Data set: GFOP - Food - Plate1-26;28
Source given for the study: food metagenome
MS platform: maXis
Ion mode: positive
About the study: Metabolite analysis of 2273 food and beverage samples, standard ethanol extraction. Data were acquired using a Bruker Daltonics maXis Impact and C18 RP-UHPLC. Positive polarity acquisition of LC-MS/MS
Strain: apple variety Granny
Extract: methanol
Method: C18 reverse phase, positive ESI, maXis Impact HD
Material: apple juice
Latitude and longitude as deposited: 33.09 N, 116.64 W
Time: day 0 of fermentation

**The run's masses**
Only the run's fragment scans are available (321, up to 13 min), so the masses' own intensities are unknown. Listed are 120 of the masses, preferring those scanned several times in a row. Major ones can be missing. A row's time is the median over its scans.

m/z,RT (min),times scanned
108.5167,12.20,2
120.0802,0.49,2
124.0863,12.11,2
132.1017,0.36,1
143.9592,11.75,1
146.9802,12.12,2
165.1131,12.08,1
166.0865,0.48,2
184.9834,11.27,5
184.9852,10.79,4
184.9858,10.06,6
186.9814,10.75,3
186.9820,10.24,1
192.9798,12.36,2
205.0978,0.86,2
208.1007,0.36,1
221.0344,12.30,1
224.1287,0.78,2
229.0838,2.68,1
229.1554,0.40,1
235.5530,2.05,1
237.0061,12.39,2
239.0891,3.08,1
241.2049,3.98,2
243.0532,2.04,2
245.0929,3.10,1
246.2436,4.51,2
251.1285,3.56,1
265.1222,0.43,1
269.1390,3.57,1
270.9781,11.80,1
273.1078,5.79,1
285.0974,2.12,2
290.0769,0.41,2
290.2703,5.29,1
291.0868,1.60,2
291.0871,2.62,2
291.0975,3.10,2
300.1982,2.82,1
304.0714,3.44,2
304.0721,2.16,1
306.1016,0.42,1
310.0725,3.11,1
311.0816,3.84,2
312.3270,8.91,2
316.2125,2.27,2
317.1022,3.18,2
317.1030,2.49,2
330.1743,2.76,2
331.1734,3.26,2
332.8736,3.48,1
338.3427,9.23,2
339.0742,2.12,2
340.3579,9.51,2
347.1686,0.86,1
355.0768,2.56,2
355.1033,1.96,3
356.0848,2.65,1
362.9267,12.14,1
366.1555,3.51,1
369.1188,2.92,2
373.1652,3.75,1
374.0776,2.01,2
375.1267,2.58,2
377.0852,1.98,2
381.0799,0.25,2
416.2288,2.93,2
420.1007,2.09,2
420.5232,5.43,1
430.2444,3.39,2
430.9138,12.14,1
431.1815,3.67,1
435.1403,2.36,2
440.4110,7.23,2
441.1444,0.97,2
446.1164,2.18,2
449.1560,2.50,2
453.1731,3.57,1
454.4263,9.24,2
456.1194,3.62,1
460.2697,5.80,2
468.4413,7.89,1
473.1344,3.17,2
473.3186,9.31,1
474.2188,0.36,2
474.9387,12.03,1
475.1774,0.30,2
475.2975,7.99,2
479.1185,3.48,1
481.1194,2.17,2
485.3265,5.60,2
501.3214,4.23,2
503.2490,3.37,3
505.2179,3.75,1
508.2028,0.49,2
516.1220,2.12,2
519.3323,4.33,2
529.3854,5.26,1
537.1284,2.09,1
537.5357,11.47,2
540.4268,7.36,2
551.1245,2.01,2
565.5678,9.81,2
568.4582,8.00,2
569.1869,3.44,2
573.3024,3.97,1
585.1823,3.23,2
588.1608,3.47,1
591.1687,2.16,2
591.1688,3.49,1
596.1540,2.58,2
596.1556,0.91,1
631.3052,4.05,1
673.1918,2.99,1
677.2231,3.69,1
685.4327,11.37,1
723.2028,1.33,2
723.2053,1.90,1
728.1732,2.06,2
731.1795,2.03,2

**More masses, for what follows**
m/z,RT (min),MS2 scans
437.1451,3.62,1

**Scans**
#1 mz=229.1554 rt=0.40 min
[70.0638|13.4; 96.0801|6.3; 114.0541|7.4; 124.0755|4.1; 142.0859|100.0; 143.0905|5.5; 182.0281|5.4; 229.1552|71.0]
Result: Tentatively Tmap, CC(C(=O)N1CCCC1C(=O)[O-])[N+](C)(C)C (C11H21N2O3, [M]+). Class: Carboxylic acids and derivatives. A better scan would help confirm this.
Fragment ions:
- m/z 229.1552 C11H21N2O3+ precursor
- m/z 142.0859 C7H12NO2+ loss of C4H9NO
- m/z 124.0755 C7H10NO+
- m/z 114.0541 C5H8NO2+
- m/z 96.0801 C6H10N+
Possible structures for C11H20N2O3 [M]+ (probability):
- 65% Tmap, CC(C(=O)N1CCCC1C(=O)[O-])[N+](C)(C)C
- 35% something else

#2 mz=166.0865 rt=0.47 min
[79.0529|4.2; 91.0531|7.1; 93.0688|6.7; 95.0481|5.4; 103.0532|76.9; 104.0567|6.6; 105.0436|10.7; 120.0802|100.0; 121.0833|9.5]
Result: [M+H]+, C9H11NO2, NC(Cc1ccccc1)C(=O)O, Phenylalanine [level 2]. Compound class: Organic acids and derivatives > Carboxylic acids and derivatives.
Fragment ions:
- m/z 120.0802 C8H10N+ phenylalanine immonium
- m/z 103.0532 C8H7+ loss of CH5NO2
- m/z 95.0481 C6H7O+ loss of C3H5NO
- m/z 93.0688 C7H9+ loss of C2H3NO2
- m/z 91.0531 C7H7+ benzyl/tropylium

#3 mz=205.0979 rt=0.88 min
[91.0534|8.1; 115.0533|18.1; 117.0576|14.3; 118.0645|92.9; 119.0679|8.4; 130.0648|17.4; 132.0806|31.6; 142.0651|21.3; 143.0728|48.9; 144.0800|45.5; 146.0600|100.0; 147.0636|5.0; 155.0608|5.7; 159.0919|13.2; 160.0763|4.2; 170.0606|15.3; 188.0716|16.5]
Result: Level 2: Tryptophan | C11H12N2O2 | [M+H]+ | NC(Cc1c[nH]c2ccccc12)C(=O)O. (Organoheterocyclic compounds / Indoles and derivatives).
Fragment ions:
- m/z 159.0919 C10H11N2+ tryptophan immonium
- m/z 146.0600 C9H8NO+ loss of C2H5NO
- m/z 144.0800 C10H10N+ loss of CH3NO2
- m/z 143.0728 C10H9N+•
- m/z 142.0651 C10H8N+ loss of CH5NO2
- m/z 132.0806 C9H10N+ loss of C2H3NO2
- m/z 130.0648 C9H8N+ indolylmethyl (quinolinium)
- m/z 118.0645 C8H8N+ loss of C3H5NO2
- m/z 117.0576 C8H7N+•
- m/z 115.0533 C9H7+ loss of C2H6N2O2
- m/z 91.0534 C7H7+

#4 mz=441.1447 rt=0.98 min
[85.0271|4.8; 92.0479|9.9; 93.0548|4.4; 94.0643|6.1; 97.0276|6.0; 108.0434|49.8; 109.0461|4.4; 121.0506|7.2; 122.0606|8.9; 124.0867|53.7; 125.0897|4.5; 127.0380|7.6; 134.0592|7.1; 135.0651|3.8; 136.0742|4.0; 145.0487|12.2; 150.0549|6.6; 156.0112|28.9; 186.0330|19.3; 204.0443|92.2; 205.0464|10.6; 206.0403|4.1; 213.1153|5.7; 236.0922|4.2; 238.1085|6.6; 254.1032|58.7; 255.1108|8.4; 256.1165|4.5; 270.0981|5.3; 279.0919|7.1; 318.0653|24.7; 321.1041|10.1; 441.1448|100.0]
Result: Likely Cc1cc(C)nc(NS(=O)(=O)c2ccc(NC3OC(CO)C(O)C(O)C3O)cc2)n1 (C18H24N4O7S, [M+H]+). Class: Benzene and substituted derivatives.
Fragment ions:
- m/z 441.1448 C18H25N4O7S+ precursor
- m/z 318.0653 C15H14N2O4S+•
- m/z 256.1165 C12H18NO5+
- m/z 255.1108 C7H19N4O4S+
- m/z 213.1153 C9H17N4S+
- m/z 206.0403 C5H8N3O6+
- m/z 156.0112 C6H6NO2S+
- m/z 150.0549 C8H8NO2+
- m/z 145.0487 C6H9O4+
- m/z 135.0651 C5H11O4+
- m/z 134.0592 C8H8NO+
- m/z 127.0380 C6H7O3+
- m/z 124.0867 C6H10N3+
- m/z 122.0606 C7H8NO+
- m/z 121.0506 C5H5N4+
- m/z 108.0434 C6H6NO+
- m/z 97.0276 C5H5O2+
- m/z 94.0643 C6H8N+
- m/z 93.0548 C3H9O3+
Possible structures for C18H24N4O7S [M+H]+ (probability):
- 76% Cc1cc(C)nc(NS(=O)(=O)c2ccc(NC3OC(CO)C(O)C(O)C3O)cc2)n1
- 24% something else

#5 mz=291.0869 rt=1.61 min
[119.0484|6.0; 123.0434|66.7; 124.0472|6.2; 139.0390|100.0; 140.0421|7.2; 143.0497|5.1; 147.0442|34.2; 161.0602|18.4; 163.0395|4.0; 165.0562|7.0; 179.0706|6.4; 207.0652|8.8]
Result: [M+H]+ of epicatechin (C15H14O6); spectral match. Oc1cc(O)c2c(c1)OC(c1ccc(O)c(O)c1)C(O)C2 Ambiguous: 3`,4,4`,5,7-Pentahydroxyflavan (Oc1cc(O)c2c(c1)OC(c1ccc(O)c(O)c1)CC2O) fits too. Belongs to Phenylpropanoids and polyketides / Flavonoids.
Fragment ions:
- m/z 207.0652 C11H11O4+ loss of C4H4O2
- m/z 179.0706 C10H11O3+
- m/z 163.0395 C9H7O3+
- m/z 161.0602 C10H9O2+
- m/z 147.0442 C9H7O2+
- m/z 143.0497 C10H7O+
- m/z 139.0390 C7H7O3+
- m/z 123.0434 C7H7O2+
- m/z 119.0484 C8H7O+

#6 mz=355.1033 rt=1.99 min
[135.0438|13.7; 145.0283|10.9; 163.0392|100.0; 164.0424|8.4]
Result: C16H18O9, seen as [M+H]+. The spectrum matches Chlorogenic Acid, O=C(C=Cc1ccc(O)c(O)c1)OC1CC(O)(C(=O)O)CC(O)C1O (MSI level 2). Ambiguous: Cryptochlorogenic acid (O=C(C=Cc1ccc(O)c(O)c1)OC1C(O)CC(O)(C(=O)O)CC1O) fits too.
Fragment ions:
- m/z 163.0392 C9H7O3+
- m/z 145.0283 C9H5O2+
- m/z 135.0438 C8H7O2+

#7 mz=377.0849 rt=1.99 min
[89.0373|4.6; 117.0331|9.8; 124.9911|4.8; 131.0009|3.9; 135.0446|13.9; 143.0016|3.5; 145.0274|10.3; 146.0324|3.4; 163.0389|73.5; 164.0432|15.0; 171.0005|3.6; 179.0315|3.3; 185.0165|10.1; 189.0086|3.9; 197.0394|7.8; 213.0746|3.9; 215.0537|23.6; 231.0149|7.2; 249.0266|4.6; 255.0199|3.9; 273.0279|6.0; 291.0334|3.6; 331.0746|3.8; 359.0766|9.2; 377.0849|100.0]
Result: Appears at about the same time as scan 6, and the two masses fit one molecule, C16H18O9, as [M+H]+ there and [M+Na]+ here. Tentatively Chlorogenic Acid, O=C(C=Cc1ccc(O)c(O)c1)OC1CC(O)(C(=O)O)CC(O)C1O (C16H18O9, [M+Na]+).
Fragment ions:
- m/z 377.0849 C16H18NaO9+ precursor
- m/z 215.0537 C9H11O6+
- m/z 213.0746 C10H13O5+
- m/z 179.0315 C7H8NaO4+
- m/z 163.0389 C9H7O3+
- m/z 145.0274 C9H5O2+
- m/z 135.0446 C8H7O2+
- m/z 117.0331 C8H5O+
Possible structures for C16H18O9 [M+Na]+ (probability):
- 55% Chlorogenic Acid, O=C(C=Cc1ccc(O)c(O)c1)OC1CC(O)(C(=O)O)CC(O)C1O
- 13% Cryptochlorogenic acid, O=C(C=Cc1ccc(O)c(O)c1)OC1C(O)CC(O)(C(=O)O)CC1O
- 5% 1-Caffeoylquinic acid, O=C(C=Cc1ccc(O)c(O)c1)OC1(C(=O)O)CC(O)C(O)C(O)C1
- 27% something else

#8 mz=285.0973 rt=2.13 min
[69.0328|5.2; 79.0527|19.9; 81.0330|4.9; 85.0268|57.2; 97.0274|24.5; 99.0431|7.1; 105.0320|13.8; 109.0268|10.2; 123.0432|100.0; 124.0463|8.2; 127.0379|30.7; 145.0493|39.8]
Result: Likely Benzoyl-beta-D-glucoside, O=C(OC1OC(CO)C(O)C(O)C1O)c1ccccc1 or a close isomer (C13H16O7, [M+H]+). Class: Organooxygen compounds.
Fragment ions:
- m/z 145.0493 C6H9O4+
- m/z 127.0379 C6H7O3+
- m/z 123.0432 C7H7O2+
- m/z 99.0431 C5H7O2+
- m/z 97.0274 C5H5O2+
- m/z 81.0330 C5H5O+
- m/z 69.0328 C4H5O+

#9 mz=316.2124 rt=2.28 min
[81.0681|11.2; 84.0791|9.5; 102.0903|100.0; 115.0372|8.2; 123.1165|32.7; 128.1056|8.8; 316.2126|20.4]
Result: C16H30NO5+; most likely C16H29NO5 as [M+H]+. No structure assigned. Class: Fatty Acyls. A better scan would help confirm this.
Fragment ions:
- m/z 316.2126 C16H30NO5+ precursor
- m/z 123.1165 C9H15+
- m/z 102.0903 C5H12NO+
Possible structures for C16H29NO5 [M+H]+ (probability):
- 9% COC(=O)CCC(=O)OCCN1C(C)(C)CC(O)CC1(C)C
- 3% CC1(C)CC(OC(=O)CCCC(=O)O)CC(C)(C)N1CCO (in silico)
- 3% COC(=O)CCC(=O)OC1CC(C)(C)N(CCO)C(C)(C)C1 (in silico)
- 85% something else

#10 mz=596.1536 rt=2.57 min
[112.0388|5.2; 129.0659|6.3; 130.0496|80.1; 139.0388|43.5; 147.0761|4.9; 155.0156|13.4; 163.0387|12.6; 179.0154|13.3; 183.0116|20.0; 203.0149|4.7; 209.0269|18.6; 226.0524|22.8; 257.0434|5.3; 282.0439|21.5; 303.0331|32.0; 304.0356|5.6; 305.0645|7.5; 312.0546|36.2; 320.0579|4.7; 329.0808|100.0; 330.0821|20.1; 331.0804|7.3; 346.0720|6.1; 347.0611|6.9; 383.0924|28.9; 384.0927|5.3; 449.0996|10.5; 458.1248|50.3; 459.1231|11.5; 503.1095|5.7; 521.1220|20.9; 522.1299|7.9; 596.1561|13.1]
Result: C25H30N3O12S+; most likely C25H29N3O12S as [M+H]+. No structure assigned. Class: Carboxylic acids and derivatives.
Fragment ions:
- m/z 596.1561 C25H30N3O12S+ precursor
- m/z 521.1220 C23H25N2O10S+ loss of C2H5NO2
- m/z 503.1095 C23H23N2O9S+ loss of C2H7NO3
- m/z 459.1231 C18H23N2O12+
- m/z 458.1248 C23H24NO7S+
- m/z 449.0996 C20H21N2O8S+
- m/z 384.0927 C16H18NO10+
- m/z 347.0611 C13H15O11+
- m/z 346.0720 C8H16N3O12+
- m/z 329.0808 C9H17N2O11+
- m/z 320.0579 C15H14NO5S+
- m/z 303.0331 C11H11O10+
- m/z 282.0439 C8H12NO10+
- m/z 226.0524 C10H12NO3S+
- m/z 209.0269 C10H9O3S+
- m/z 179.0154 C9H7O2S+
- m/z 163.0387 C9H7O3+
- m/z 155.0156 C7H7O2S+
- m/z 147.0761 C5H11N2O3+
- m/z 139.0388 C7H7O3+
- m/z 130.0496 C5H8NO3+
- m/z 129.0659 C5H9N2O2+
- m/z 112.0388 C5H6NO2+
Possible structures for C25H29N3O12S [M+H]+ (probability):
- 8% NC(CCC(=O)NC(CSc1cc(C2Oc3cc(O)cc(O)c3CC2O)cc(O)c1O)C(=O)NCC(=O)O)C(=O)O (in silico)
- 7% NC(CCC(=O)NC(CSc1c(C2Oc3cc(O)cc(O)c3CC2O)ccc(O)c1O)C(=O)NCC(=O)O)C(=O)O (in silico)
- 85% something else

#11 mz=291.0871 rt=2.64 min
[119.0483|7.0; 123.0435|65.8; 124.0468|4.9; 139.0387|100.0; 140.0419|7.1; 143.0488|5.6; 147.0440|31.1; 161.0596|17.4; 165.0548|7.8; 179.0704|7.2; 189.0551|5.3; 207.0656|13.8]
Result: epicatechin, C15H14O6, [M+H]+, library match (level 2). SMILES Oc1cc(O)c2c(c1)OC(c1ccc(O)c(O)c1)C(O)C2 The isomer 3`,4,4`,5,7-Pentahydroxyflavan (Oc1cc(O)c2c(c1)OC(c1ccc(O)c(O)c1)CC2O) fits about as well. Class: Phenylpropanoids and polyketides > Flavonoids.
Fragment ions:
- m/z 207.0656 C11H11O4+ loss of C4H4O2
- m/z 189.0551 C11H9O3+
- m/z 179.0704 C10H11O3+
- m/z 165.0548 C9H9O3+
- m/z 161.0596 C10H9O2+
- m/z 147.0440 C9H7O2+
- m/z 143.0488 C10H7O+
- m/z 139.0387 C7H7O3+
- m/z 123.0435 C7H7O2+
- m/z 119.0483 C8H7O+

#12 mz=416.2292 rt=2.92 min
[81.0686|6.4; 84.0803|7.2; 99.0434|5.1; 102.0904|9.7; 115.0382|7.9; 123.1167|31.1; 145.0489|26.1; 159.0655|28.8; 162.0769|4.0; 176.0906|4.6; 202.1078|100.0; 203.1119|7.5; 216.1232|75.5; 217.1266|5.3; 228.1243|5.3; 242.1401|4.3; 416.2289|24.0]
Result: C20H34NO8+; most likely C20H33NO8 as [M+H]+. No structure assigned.
Fragment ions:
- m/z 416.2289 C20H34NO8+ precursor
- m/z 216.1232 C10H18NO4+
- m/z 202.1078 C9H16NO4+
- m/z 176.0906 C7H14NO4+
- m/z 159.0655 C7H11O4+
- m/z 145.0489 C6H9O4+
- m/z 123.1167 C9H15+
- m/z 115.0382 C5H7O3+
- m/z 102.0904 C5H12NO+
- m/z 99.0434 C5H7O2+
- m/z 84.0803 C5H10N+

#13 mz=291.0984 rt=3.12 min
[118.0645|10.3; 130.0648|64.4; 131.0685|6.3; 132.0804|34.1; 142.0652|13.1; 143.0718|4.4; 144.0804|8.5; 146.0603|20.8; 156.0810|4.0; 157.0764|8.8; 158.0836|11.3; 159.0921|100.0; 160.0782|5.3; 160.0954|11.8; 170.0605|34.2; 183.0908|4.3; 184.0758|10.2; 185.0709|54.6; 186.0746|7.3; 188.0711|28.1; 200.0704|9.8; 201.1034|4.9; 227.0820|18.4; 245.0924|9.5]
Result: Tentatively Malonyltryptophan, O=C(O)CC(=O)NC(Cc1c[nH]c2ccccc12)C(=O)O (C14H14N2O5, [M+H]+). Class: Carboxylic acids and derivatives.
Fragment ions:
- m/z 245.0924 C13H13N2O3+ loss of CH2O2
- m/z 200.0704 C12H10NO2+ loss of C2H5NO3
- m/z 185.0709 C11H9N2O+
- m/z 184.0758 C12H10NO+
- m/z 183.0908 C12H11N2+
- m/z 170.0605 C11H8NO+
- m/z 159.0921 C10H11N2+
- m/z 158.0836 C10H10N2+•
- m/z 157.0764 C10H9N2+
- m/z 156.0810 C11H10N+
- m/z 146.0603 C9H8NO+
- m/z 144.0804 C10H10N+
- m/z 142.0652 C10H8N+
- m/z 132.0804 C9H10N+
- m/z 130.0648 C9H8N+
- m/z 118.0645 C8H8N+
Possible structures for C14H14N2O5 [M+H]+ (probability):
- 66% Malonyltryptophan, O=C(O)CC(=O)NC(Cc1c[nH]c2ccccc12)C(=O)O
- 34% something else

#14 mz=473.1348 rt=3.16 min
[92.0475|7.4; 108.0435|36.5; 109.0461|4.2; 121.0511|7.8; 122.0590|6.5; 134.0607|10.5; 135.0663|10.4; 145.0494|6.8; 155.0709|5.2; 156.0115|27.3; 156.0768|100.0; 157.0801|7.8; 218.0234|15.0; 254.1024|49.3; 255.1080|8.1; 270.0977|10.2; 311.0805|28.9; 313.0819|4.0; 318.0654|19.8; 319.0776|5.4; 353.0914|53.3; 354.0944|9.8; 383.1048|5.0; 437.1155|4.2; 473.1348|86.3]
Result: C18H25N4O9S+; most likely C18H24N4O9S as [M+H]+. No structure assigned. Class: Benzene and substituted derivatives.
Fragment ions:
- m/z 473.1348 C18H25N4O9S+ precursor
- m/z 353.0914 C14H17N4O5S+
- m/z 318.0654 C15H14N2O4S+•
- m/z 311.0805 C12H15N4O4S+
- m/z 254.1024 C12H16NO5+
- m/z 156.0768 C6H10N3O2+
- m/z 156.0115 C6H6NO2S+
- m/z 145.0494 C6H9O4+
- m/z 135.0663 C6H7N4+
- m/z 134.0607 C8H8NO+
- m/z 122.0590 C7H8NO+
- m/z 121.0511 C5H5N4+
- m/z 108.0435 C6H6NO+
Possible structures for C18H24N4O9S [M+H]+ (probability):
- 18% COc1cc(NS(=O)(=O)c2ccc(NC3OC(CO)C(O)C(O)C3O)cc2)nc(OC)n1 (in silico)
- 82% something else

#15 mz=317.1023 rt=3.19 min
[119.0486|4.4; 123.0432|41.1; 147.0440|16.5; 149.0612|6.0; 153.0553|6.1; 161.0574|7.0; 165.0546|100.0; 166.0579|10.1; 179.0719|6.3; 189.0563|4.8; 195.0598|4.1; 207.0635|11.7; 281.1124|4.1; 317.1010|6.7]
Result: C17H17O6+; most likely C17H16O6 as [M+H]+. No structure assigned.
Fragment ions:
- m/z 317.1010 C17H17O6+ precursor
- m/z 165.0546 C9H9O3+
- m/z 147.0440 C9H7O2+
- m/z 123.0432 C7H7O2+
- m/z 119.0486 C8H7O+

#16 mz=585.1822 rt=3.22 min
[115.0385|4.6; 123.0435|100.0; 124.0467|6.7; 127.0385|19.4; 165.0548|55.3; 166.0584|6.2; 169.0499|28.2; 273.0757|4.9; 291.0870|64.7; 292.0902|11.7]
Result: [M+H]+ of C26H32O15; a weak lead is 3-hydroxyphloretin 2'-O-xylosylglucoside, O=C(CCc1ccc(O)c(O)c1)c1c(O)cc(O)cc1OC1OC(COC2OCC(O)C(O)C2O)C(O)C(O)C1O or something close to it. Class: Flavonoids.
Fragment ions:
- m/z 273.0757 C15H13O5+
- m/z 169.0499 C8H9O4+
- m/z 165.0548 C9H9O3+
- m/z 127.0385 C6H7O3+
- m/z 123.0435 C7H7O2+
- m/z 115.0385 C5H7O3+

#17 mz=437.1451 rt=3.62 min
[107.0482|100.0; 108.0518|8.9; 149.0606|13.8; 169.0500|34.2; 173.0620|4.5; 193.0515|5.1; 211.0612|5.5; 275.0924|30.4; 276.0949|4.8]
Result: [M+H]+ of C21H24O10; a weak lead is Phloridzin, O=C(CCc1ccc(O)cc1)c1c(O)cc(O)cc1OC1OC(CO)C(O)C(O)C1O or something close to it. Class: Flavonoids. A better scan would help confirm this.
Fragment ions:
- m/z 169.0500 C8H9O4+
- m/z 107.0482 C7H7O+
Possible structures for C21H24O10 [M+H]+ (probability):
- 31% Phloridzin, O=C(CCc1ccc(O)cc1)c1c(O)cc(O)cc1OC1OC(CO)C(O)C(O)C1O
- 8% Trilobatin, O=C(CCc1ccc(O)cc1)c1c(O)cc(OC2OC(CO)C(O)C(O)C2O)cc1O
- 61% something else

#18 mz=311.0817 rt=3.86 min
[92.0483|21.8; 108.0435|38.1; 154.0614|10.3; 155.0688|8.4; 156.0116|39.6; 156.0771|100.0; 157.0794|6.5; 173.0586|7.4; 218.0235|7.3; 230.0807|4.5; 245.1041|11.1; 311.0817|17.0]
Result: Neutral formula C12H14N4O4S ([M+H]+); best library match Sulfadimethoxine, SMILES COc1cc(NS(=O)(=O)c2ccc(N)cc2)nc(OC)n1. The spectrum does not separate it from Sulfadoxine (COc1ncnc(NS(=O)(=O)c2ccc(N)cc2)c1OC).
Fragment ions:
- m/z 311.0817 C12H15N4O4S+ precursor
- m/z 156.0771 C6H10N3O2+
- m/z 156.0116 C6H6NO2S+
- m/z 154.0614 C6H8N3O2+
- m/z 108.0435 C6H6NO+
- m/z 92.0483 C6H6N+

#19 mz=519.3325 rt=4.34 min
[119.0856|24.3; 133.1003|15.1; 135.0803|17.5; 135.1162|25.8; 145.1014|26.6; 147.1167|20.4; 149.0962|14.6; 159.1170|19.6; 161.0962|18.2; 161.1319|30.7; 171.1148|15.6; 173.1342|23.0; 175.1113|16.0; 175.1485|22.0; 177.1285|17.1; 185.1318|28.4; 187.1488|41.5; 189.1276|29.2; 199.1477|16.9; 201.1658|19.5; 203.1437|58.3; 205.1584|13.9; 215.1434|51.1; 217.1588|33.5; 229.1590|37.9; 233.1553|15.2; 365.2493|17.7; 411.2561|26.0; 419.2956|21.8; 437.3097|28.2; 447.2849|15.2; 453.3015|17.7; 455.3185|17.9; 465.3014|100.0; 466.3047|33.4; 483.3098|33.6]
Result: C30H47O7+; most likely C30H46O7 as [M+H]+. No structure assigned.
Fragment ions:
- m/z 483.3098 C30H43O5+ loss of 2 H2O
- m/z 229.1590 C16H21O+
- m/z 217.1588 C15H21O+
- m/z 215.1434 C15H19O+
- m/z 205.1584 C14H21O+
- m/z 199.1477 C15H19+
- m/z 189.1276 C13H17O+
- m/z 185.1318 C14H17+
- m/z 175.1485 C13H19+
- m/z 175.1113 C12H15O+
- m/z 161.1319 C12H17+
- m/z 161.0962 C11H13O+
- m/z 159.1170 C12H15+
- m/z 149.0962 C10H13O+
- m/z 147.1167 C11H15+
- m/z 145.1014 C11H13+
- m/z 135.1162 C10H15+
- m/z 135.0803 C9H11O+
- m/z 133.1003 C10H13+
- m/z 119.0856 C9H11+

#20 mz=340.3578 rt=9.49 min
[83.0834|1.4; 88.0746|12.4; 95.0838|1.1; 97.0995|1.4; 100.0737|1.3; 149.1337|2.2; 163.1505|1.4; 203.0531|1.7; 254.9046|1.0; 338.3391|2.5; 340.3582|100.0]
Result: C22H46NO+; most likely C22H45NO as [M+H]+. No structure assigned. A better scan would help confirm this.
Fragment ions:
- m/z 340.3582 C22H46NO+ precursor
- m/z 88.0746 C4H10NO+
Possible structures for C22H45NO [M+H]+ (probability):
- 32% N-octadecylbutanamide, CCCCCCCCCCCCCCCCCCNC(=O)CCC
- 4% 4-octadecylmorpholine, CCCCCCCCCCCCCCCCCCN1CCOCC1
- 3% Docosanamide, CCCCCCCCCCCCCCCCCCCCCC(N)=O
- 3% 2-methyl-N-octadecylpropanamide, CCCCCCCCCCCCCCCCCCNC(=O)C(C)C
- 58% something else

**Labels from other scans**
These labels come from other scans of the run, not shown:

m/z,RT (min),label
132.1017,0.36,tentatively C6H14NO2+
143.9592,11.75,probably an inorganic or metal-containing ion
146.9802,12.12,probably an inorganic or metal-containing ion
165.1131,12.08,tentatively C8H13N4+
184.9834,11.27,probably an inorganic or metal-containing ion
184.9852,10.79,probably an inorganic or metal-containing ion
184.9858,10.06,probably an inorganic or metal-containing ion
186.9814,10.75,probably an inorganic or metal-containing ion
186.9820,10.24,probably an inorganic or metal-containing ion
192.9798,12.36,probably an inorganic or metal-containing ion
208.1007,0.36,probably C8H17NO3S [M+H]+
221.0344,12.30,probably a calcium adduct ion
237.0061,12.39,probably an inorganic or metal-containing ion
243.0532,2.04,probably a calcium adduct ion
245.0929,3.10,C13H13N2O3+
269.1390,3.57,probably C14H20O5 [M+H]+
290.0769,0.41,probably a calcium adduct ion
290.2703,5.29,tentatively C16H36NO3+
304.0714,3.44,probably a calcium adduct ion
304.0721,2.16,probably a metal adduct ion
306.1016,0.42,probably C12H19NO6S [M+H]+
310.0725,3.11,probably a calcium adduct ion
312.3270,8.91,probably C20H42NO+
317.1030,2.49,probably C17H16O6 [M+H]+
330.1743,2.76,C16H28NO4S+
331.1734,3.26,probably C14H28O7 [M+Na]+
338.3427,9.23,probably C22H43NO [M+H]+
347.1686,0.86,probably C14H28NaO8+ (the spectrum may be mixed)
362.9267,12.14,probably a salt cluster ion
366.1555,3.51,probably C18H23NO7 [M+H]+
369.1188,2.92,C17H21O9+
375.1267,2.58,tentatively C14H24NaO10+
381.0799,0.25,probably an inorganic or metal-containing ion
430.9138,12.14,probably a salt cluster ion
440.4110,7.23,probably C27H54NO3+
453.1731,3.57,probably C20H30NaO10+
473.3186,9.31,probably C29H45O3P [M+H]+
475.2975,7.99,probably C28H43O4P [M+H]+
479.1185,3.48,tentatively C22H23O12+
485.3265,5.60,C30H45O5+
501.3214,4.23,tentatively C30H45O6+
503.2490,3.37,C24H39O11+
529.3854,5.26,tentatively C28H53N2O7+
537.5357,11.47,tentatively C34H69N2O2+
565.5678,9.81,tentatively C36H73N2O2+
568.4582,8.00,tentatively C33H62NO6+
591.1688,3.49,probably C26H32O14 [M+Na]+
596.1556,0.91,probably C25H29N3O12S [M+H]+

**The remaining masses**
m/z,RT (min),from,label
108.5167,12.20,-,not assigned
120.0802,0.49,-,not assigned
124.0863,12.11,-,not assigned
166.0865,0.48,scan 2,"putatively Phenylalanine, C9H11NO2 [M+H]+"
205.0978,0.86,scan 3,"putatively Tryptophan, C11H12N2O2 [M+H]+"
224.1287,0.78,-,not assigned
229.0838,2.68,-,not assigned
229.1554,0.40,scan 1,"tentatively Tmap, C11H21N2O3 [M]+"
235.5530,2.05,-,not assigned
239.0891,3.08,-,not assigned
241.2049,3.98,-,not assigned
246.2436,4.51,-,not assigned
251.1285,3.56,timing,probably [M+H-H2O]+ of the molecule that gives 269.1390 (C14H20O5)
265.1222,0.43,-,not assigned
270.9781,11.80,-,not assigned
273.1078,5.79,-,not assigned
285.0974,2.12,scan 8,"likely Benzoyl-beta-D-glucoside or an isomer, C13H16O7 [M+H]+"
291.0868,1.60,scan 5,"putatively epicatechin or an isomer, C15H14O6 [M+H]+"
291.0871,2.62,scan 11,"putatively epicatechin or an isomer, C15H14O6 [M+H]+"
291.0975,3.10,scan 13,"tentatively Malonyltryptophan, C14H14N2O5 [M+H]+"
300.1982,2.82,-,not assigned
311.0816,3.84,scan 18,"putatively Sulfadimethoxine or an isomer, C12H14N4O4S [M+H]+, often an added standard"
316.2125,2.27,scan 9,probably C16H29NO5 [M+H]+
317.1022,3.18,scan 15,probably C17H16O6 [M+H]+
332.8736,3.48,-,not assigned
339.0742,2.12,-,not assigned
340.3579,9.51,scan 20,probably C22H45NO [M+H]+
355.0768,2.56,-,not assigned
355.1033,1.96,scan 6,"putatively Chlorogenic Acid or an isomer, C16H18O9 [M+H]+"
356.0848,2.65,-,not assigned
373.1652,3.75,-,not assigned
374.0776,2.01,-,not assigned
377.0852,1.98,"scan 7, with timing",probably [M+Na]+ of the molecule that gives 355.1033 (putatively Chlorogenic Acid or an isomer)
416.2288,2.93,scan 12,probably C20H33NO8 [M+H]+
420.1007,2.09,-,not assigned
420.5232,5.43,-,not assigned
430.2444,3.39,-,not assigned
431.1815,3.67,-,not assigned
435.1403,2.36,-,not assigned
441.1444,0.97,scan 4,"likely Cc1cc(C)nc(NS(=O)(=O)c2ccc(NC3OC(CO)C(O)C(O)C3O)cc2)n1, C18H24N4O7S [M+H]+"
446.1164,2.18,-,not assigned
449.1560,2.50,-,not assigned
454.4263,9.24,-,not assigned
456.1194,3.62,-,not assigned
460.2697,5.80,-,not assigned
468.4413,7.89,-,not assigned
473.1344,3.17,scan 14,probably C18H24N4O9S [M+H]+
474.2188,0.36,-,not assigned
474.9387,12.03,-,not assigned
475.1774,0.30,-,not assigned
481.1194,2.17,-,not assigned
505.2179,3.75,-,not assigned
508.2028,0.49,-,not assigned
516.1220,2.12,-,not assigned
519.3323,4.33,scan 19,probably C30H46O7 [M+H]+
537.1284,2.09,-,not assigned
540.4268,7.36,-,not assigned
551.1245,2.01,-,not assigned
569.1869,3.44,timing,probably [M+H]+ of the molecule that gives 591.1688 (C26H32O14)
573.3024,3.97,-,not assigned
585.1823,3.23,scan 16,"tentatively 3-hydroxyphloretin 2'-O-xylosylglucoside or an isomer, C26H32O15 [M+H]+"
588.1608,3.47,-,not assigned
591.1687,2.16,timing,probably [2M+Na]+ of the molecule that gives 285.0974 (likely Benzoyl-beta-D-glucoside or an isomer)
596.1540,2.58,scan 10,probably C25H29N3O12S [M+H]+
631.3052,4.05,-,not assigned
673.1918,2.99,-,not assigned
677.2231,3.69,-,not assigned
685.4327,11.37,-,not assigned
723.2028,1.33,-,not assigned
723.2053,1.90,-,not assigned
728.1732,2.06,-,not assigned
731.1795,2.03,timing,probably [2M+Na]+ of the molecule that gives 355.1033 (putatively Chlorogenic Acid or an isomer)
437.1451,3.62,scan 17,"tentatively Phloridzin or an isomer, C21H24O10 [M+H]+"

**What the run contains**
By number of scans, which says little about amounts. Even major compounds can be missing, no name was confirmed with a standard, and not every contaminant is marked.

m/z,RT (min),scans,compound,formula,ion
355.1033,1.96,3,putatively Chlorogenic Acid or an isomer,C16H18O9,[M+H]+
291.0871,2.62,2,putatively epicatechin or an isomer,C15H14O6,[M+H]+
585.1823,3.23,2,tentatively 3-hydroxyphloretin 2'-O-xylosylglucoside or an isomer,C26H32O15,[M+H]+
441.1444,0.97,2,likely Cc1cc(C)nc(NS(=O)(=O)c2ccc(NC3OC(CO)C(O)C(O)C3O)cc2)n1,C18H24N4O7S,[M+H]+
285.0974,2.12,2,likely Benzoyl-beta-D-glucoside or an isomer,C13H16O7,[M+H]+
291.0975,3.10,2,tentatively Malonyltryptophan,C14H14N2O5,[M+H]+
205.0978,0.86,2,putatively Tryptophan,C11H12N2O2,[M+H]+
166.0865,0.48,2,putatively Phenylalanine,C9H11NO2,[M+H]+
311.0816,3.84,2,"putatively Sulfadimethoxine or an isomer, often an added standard",C12H14N4O4S,[M+H]+
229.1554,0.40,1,tentatively Tmap,C11H21N2O3,[M]+
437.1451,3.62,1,tentatively Phloridzin or an isomer,C21H24O10,[M+H]+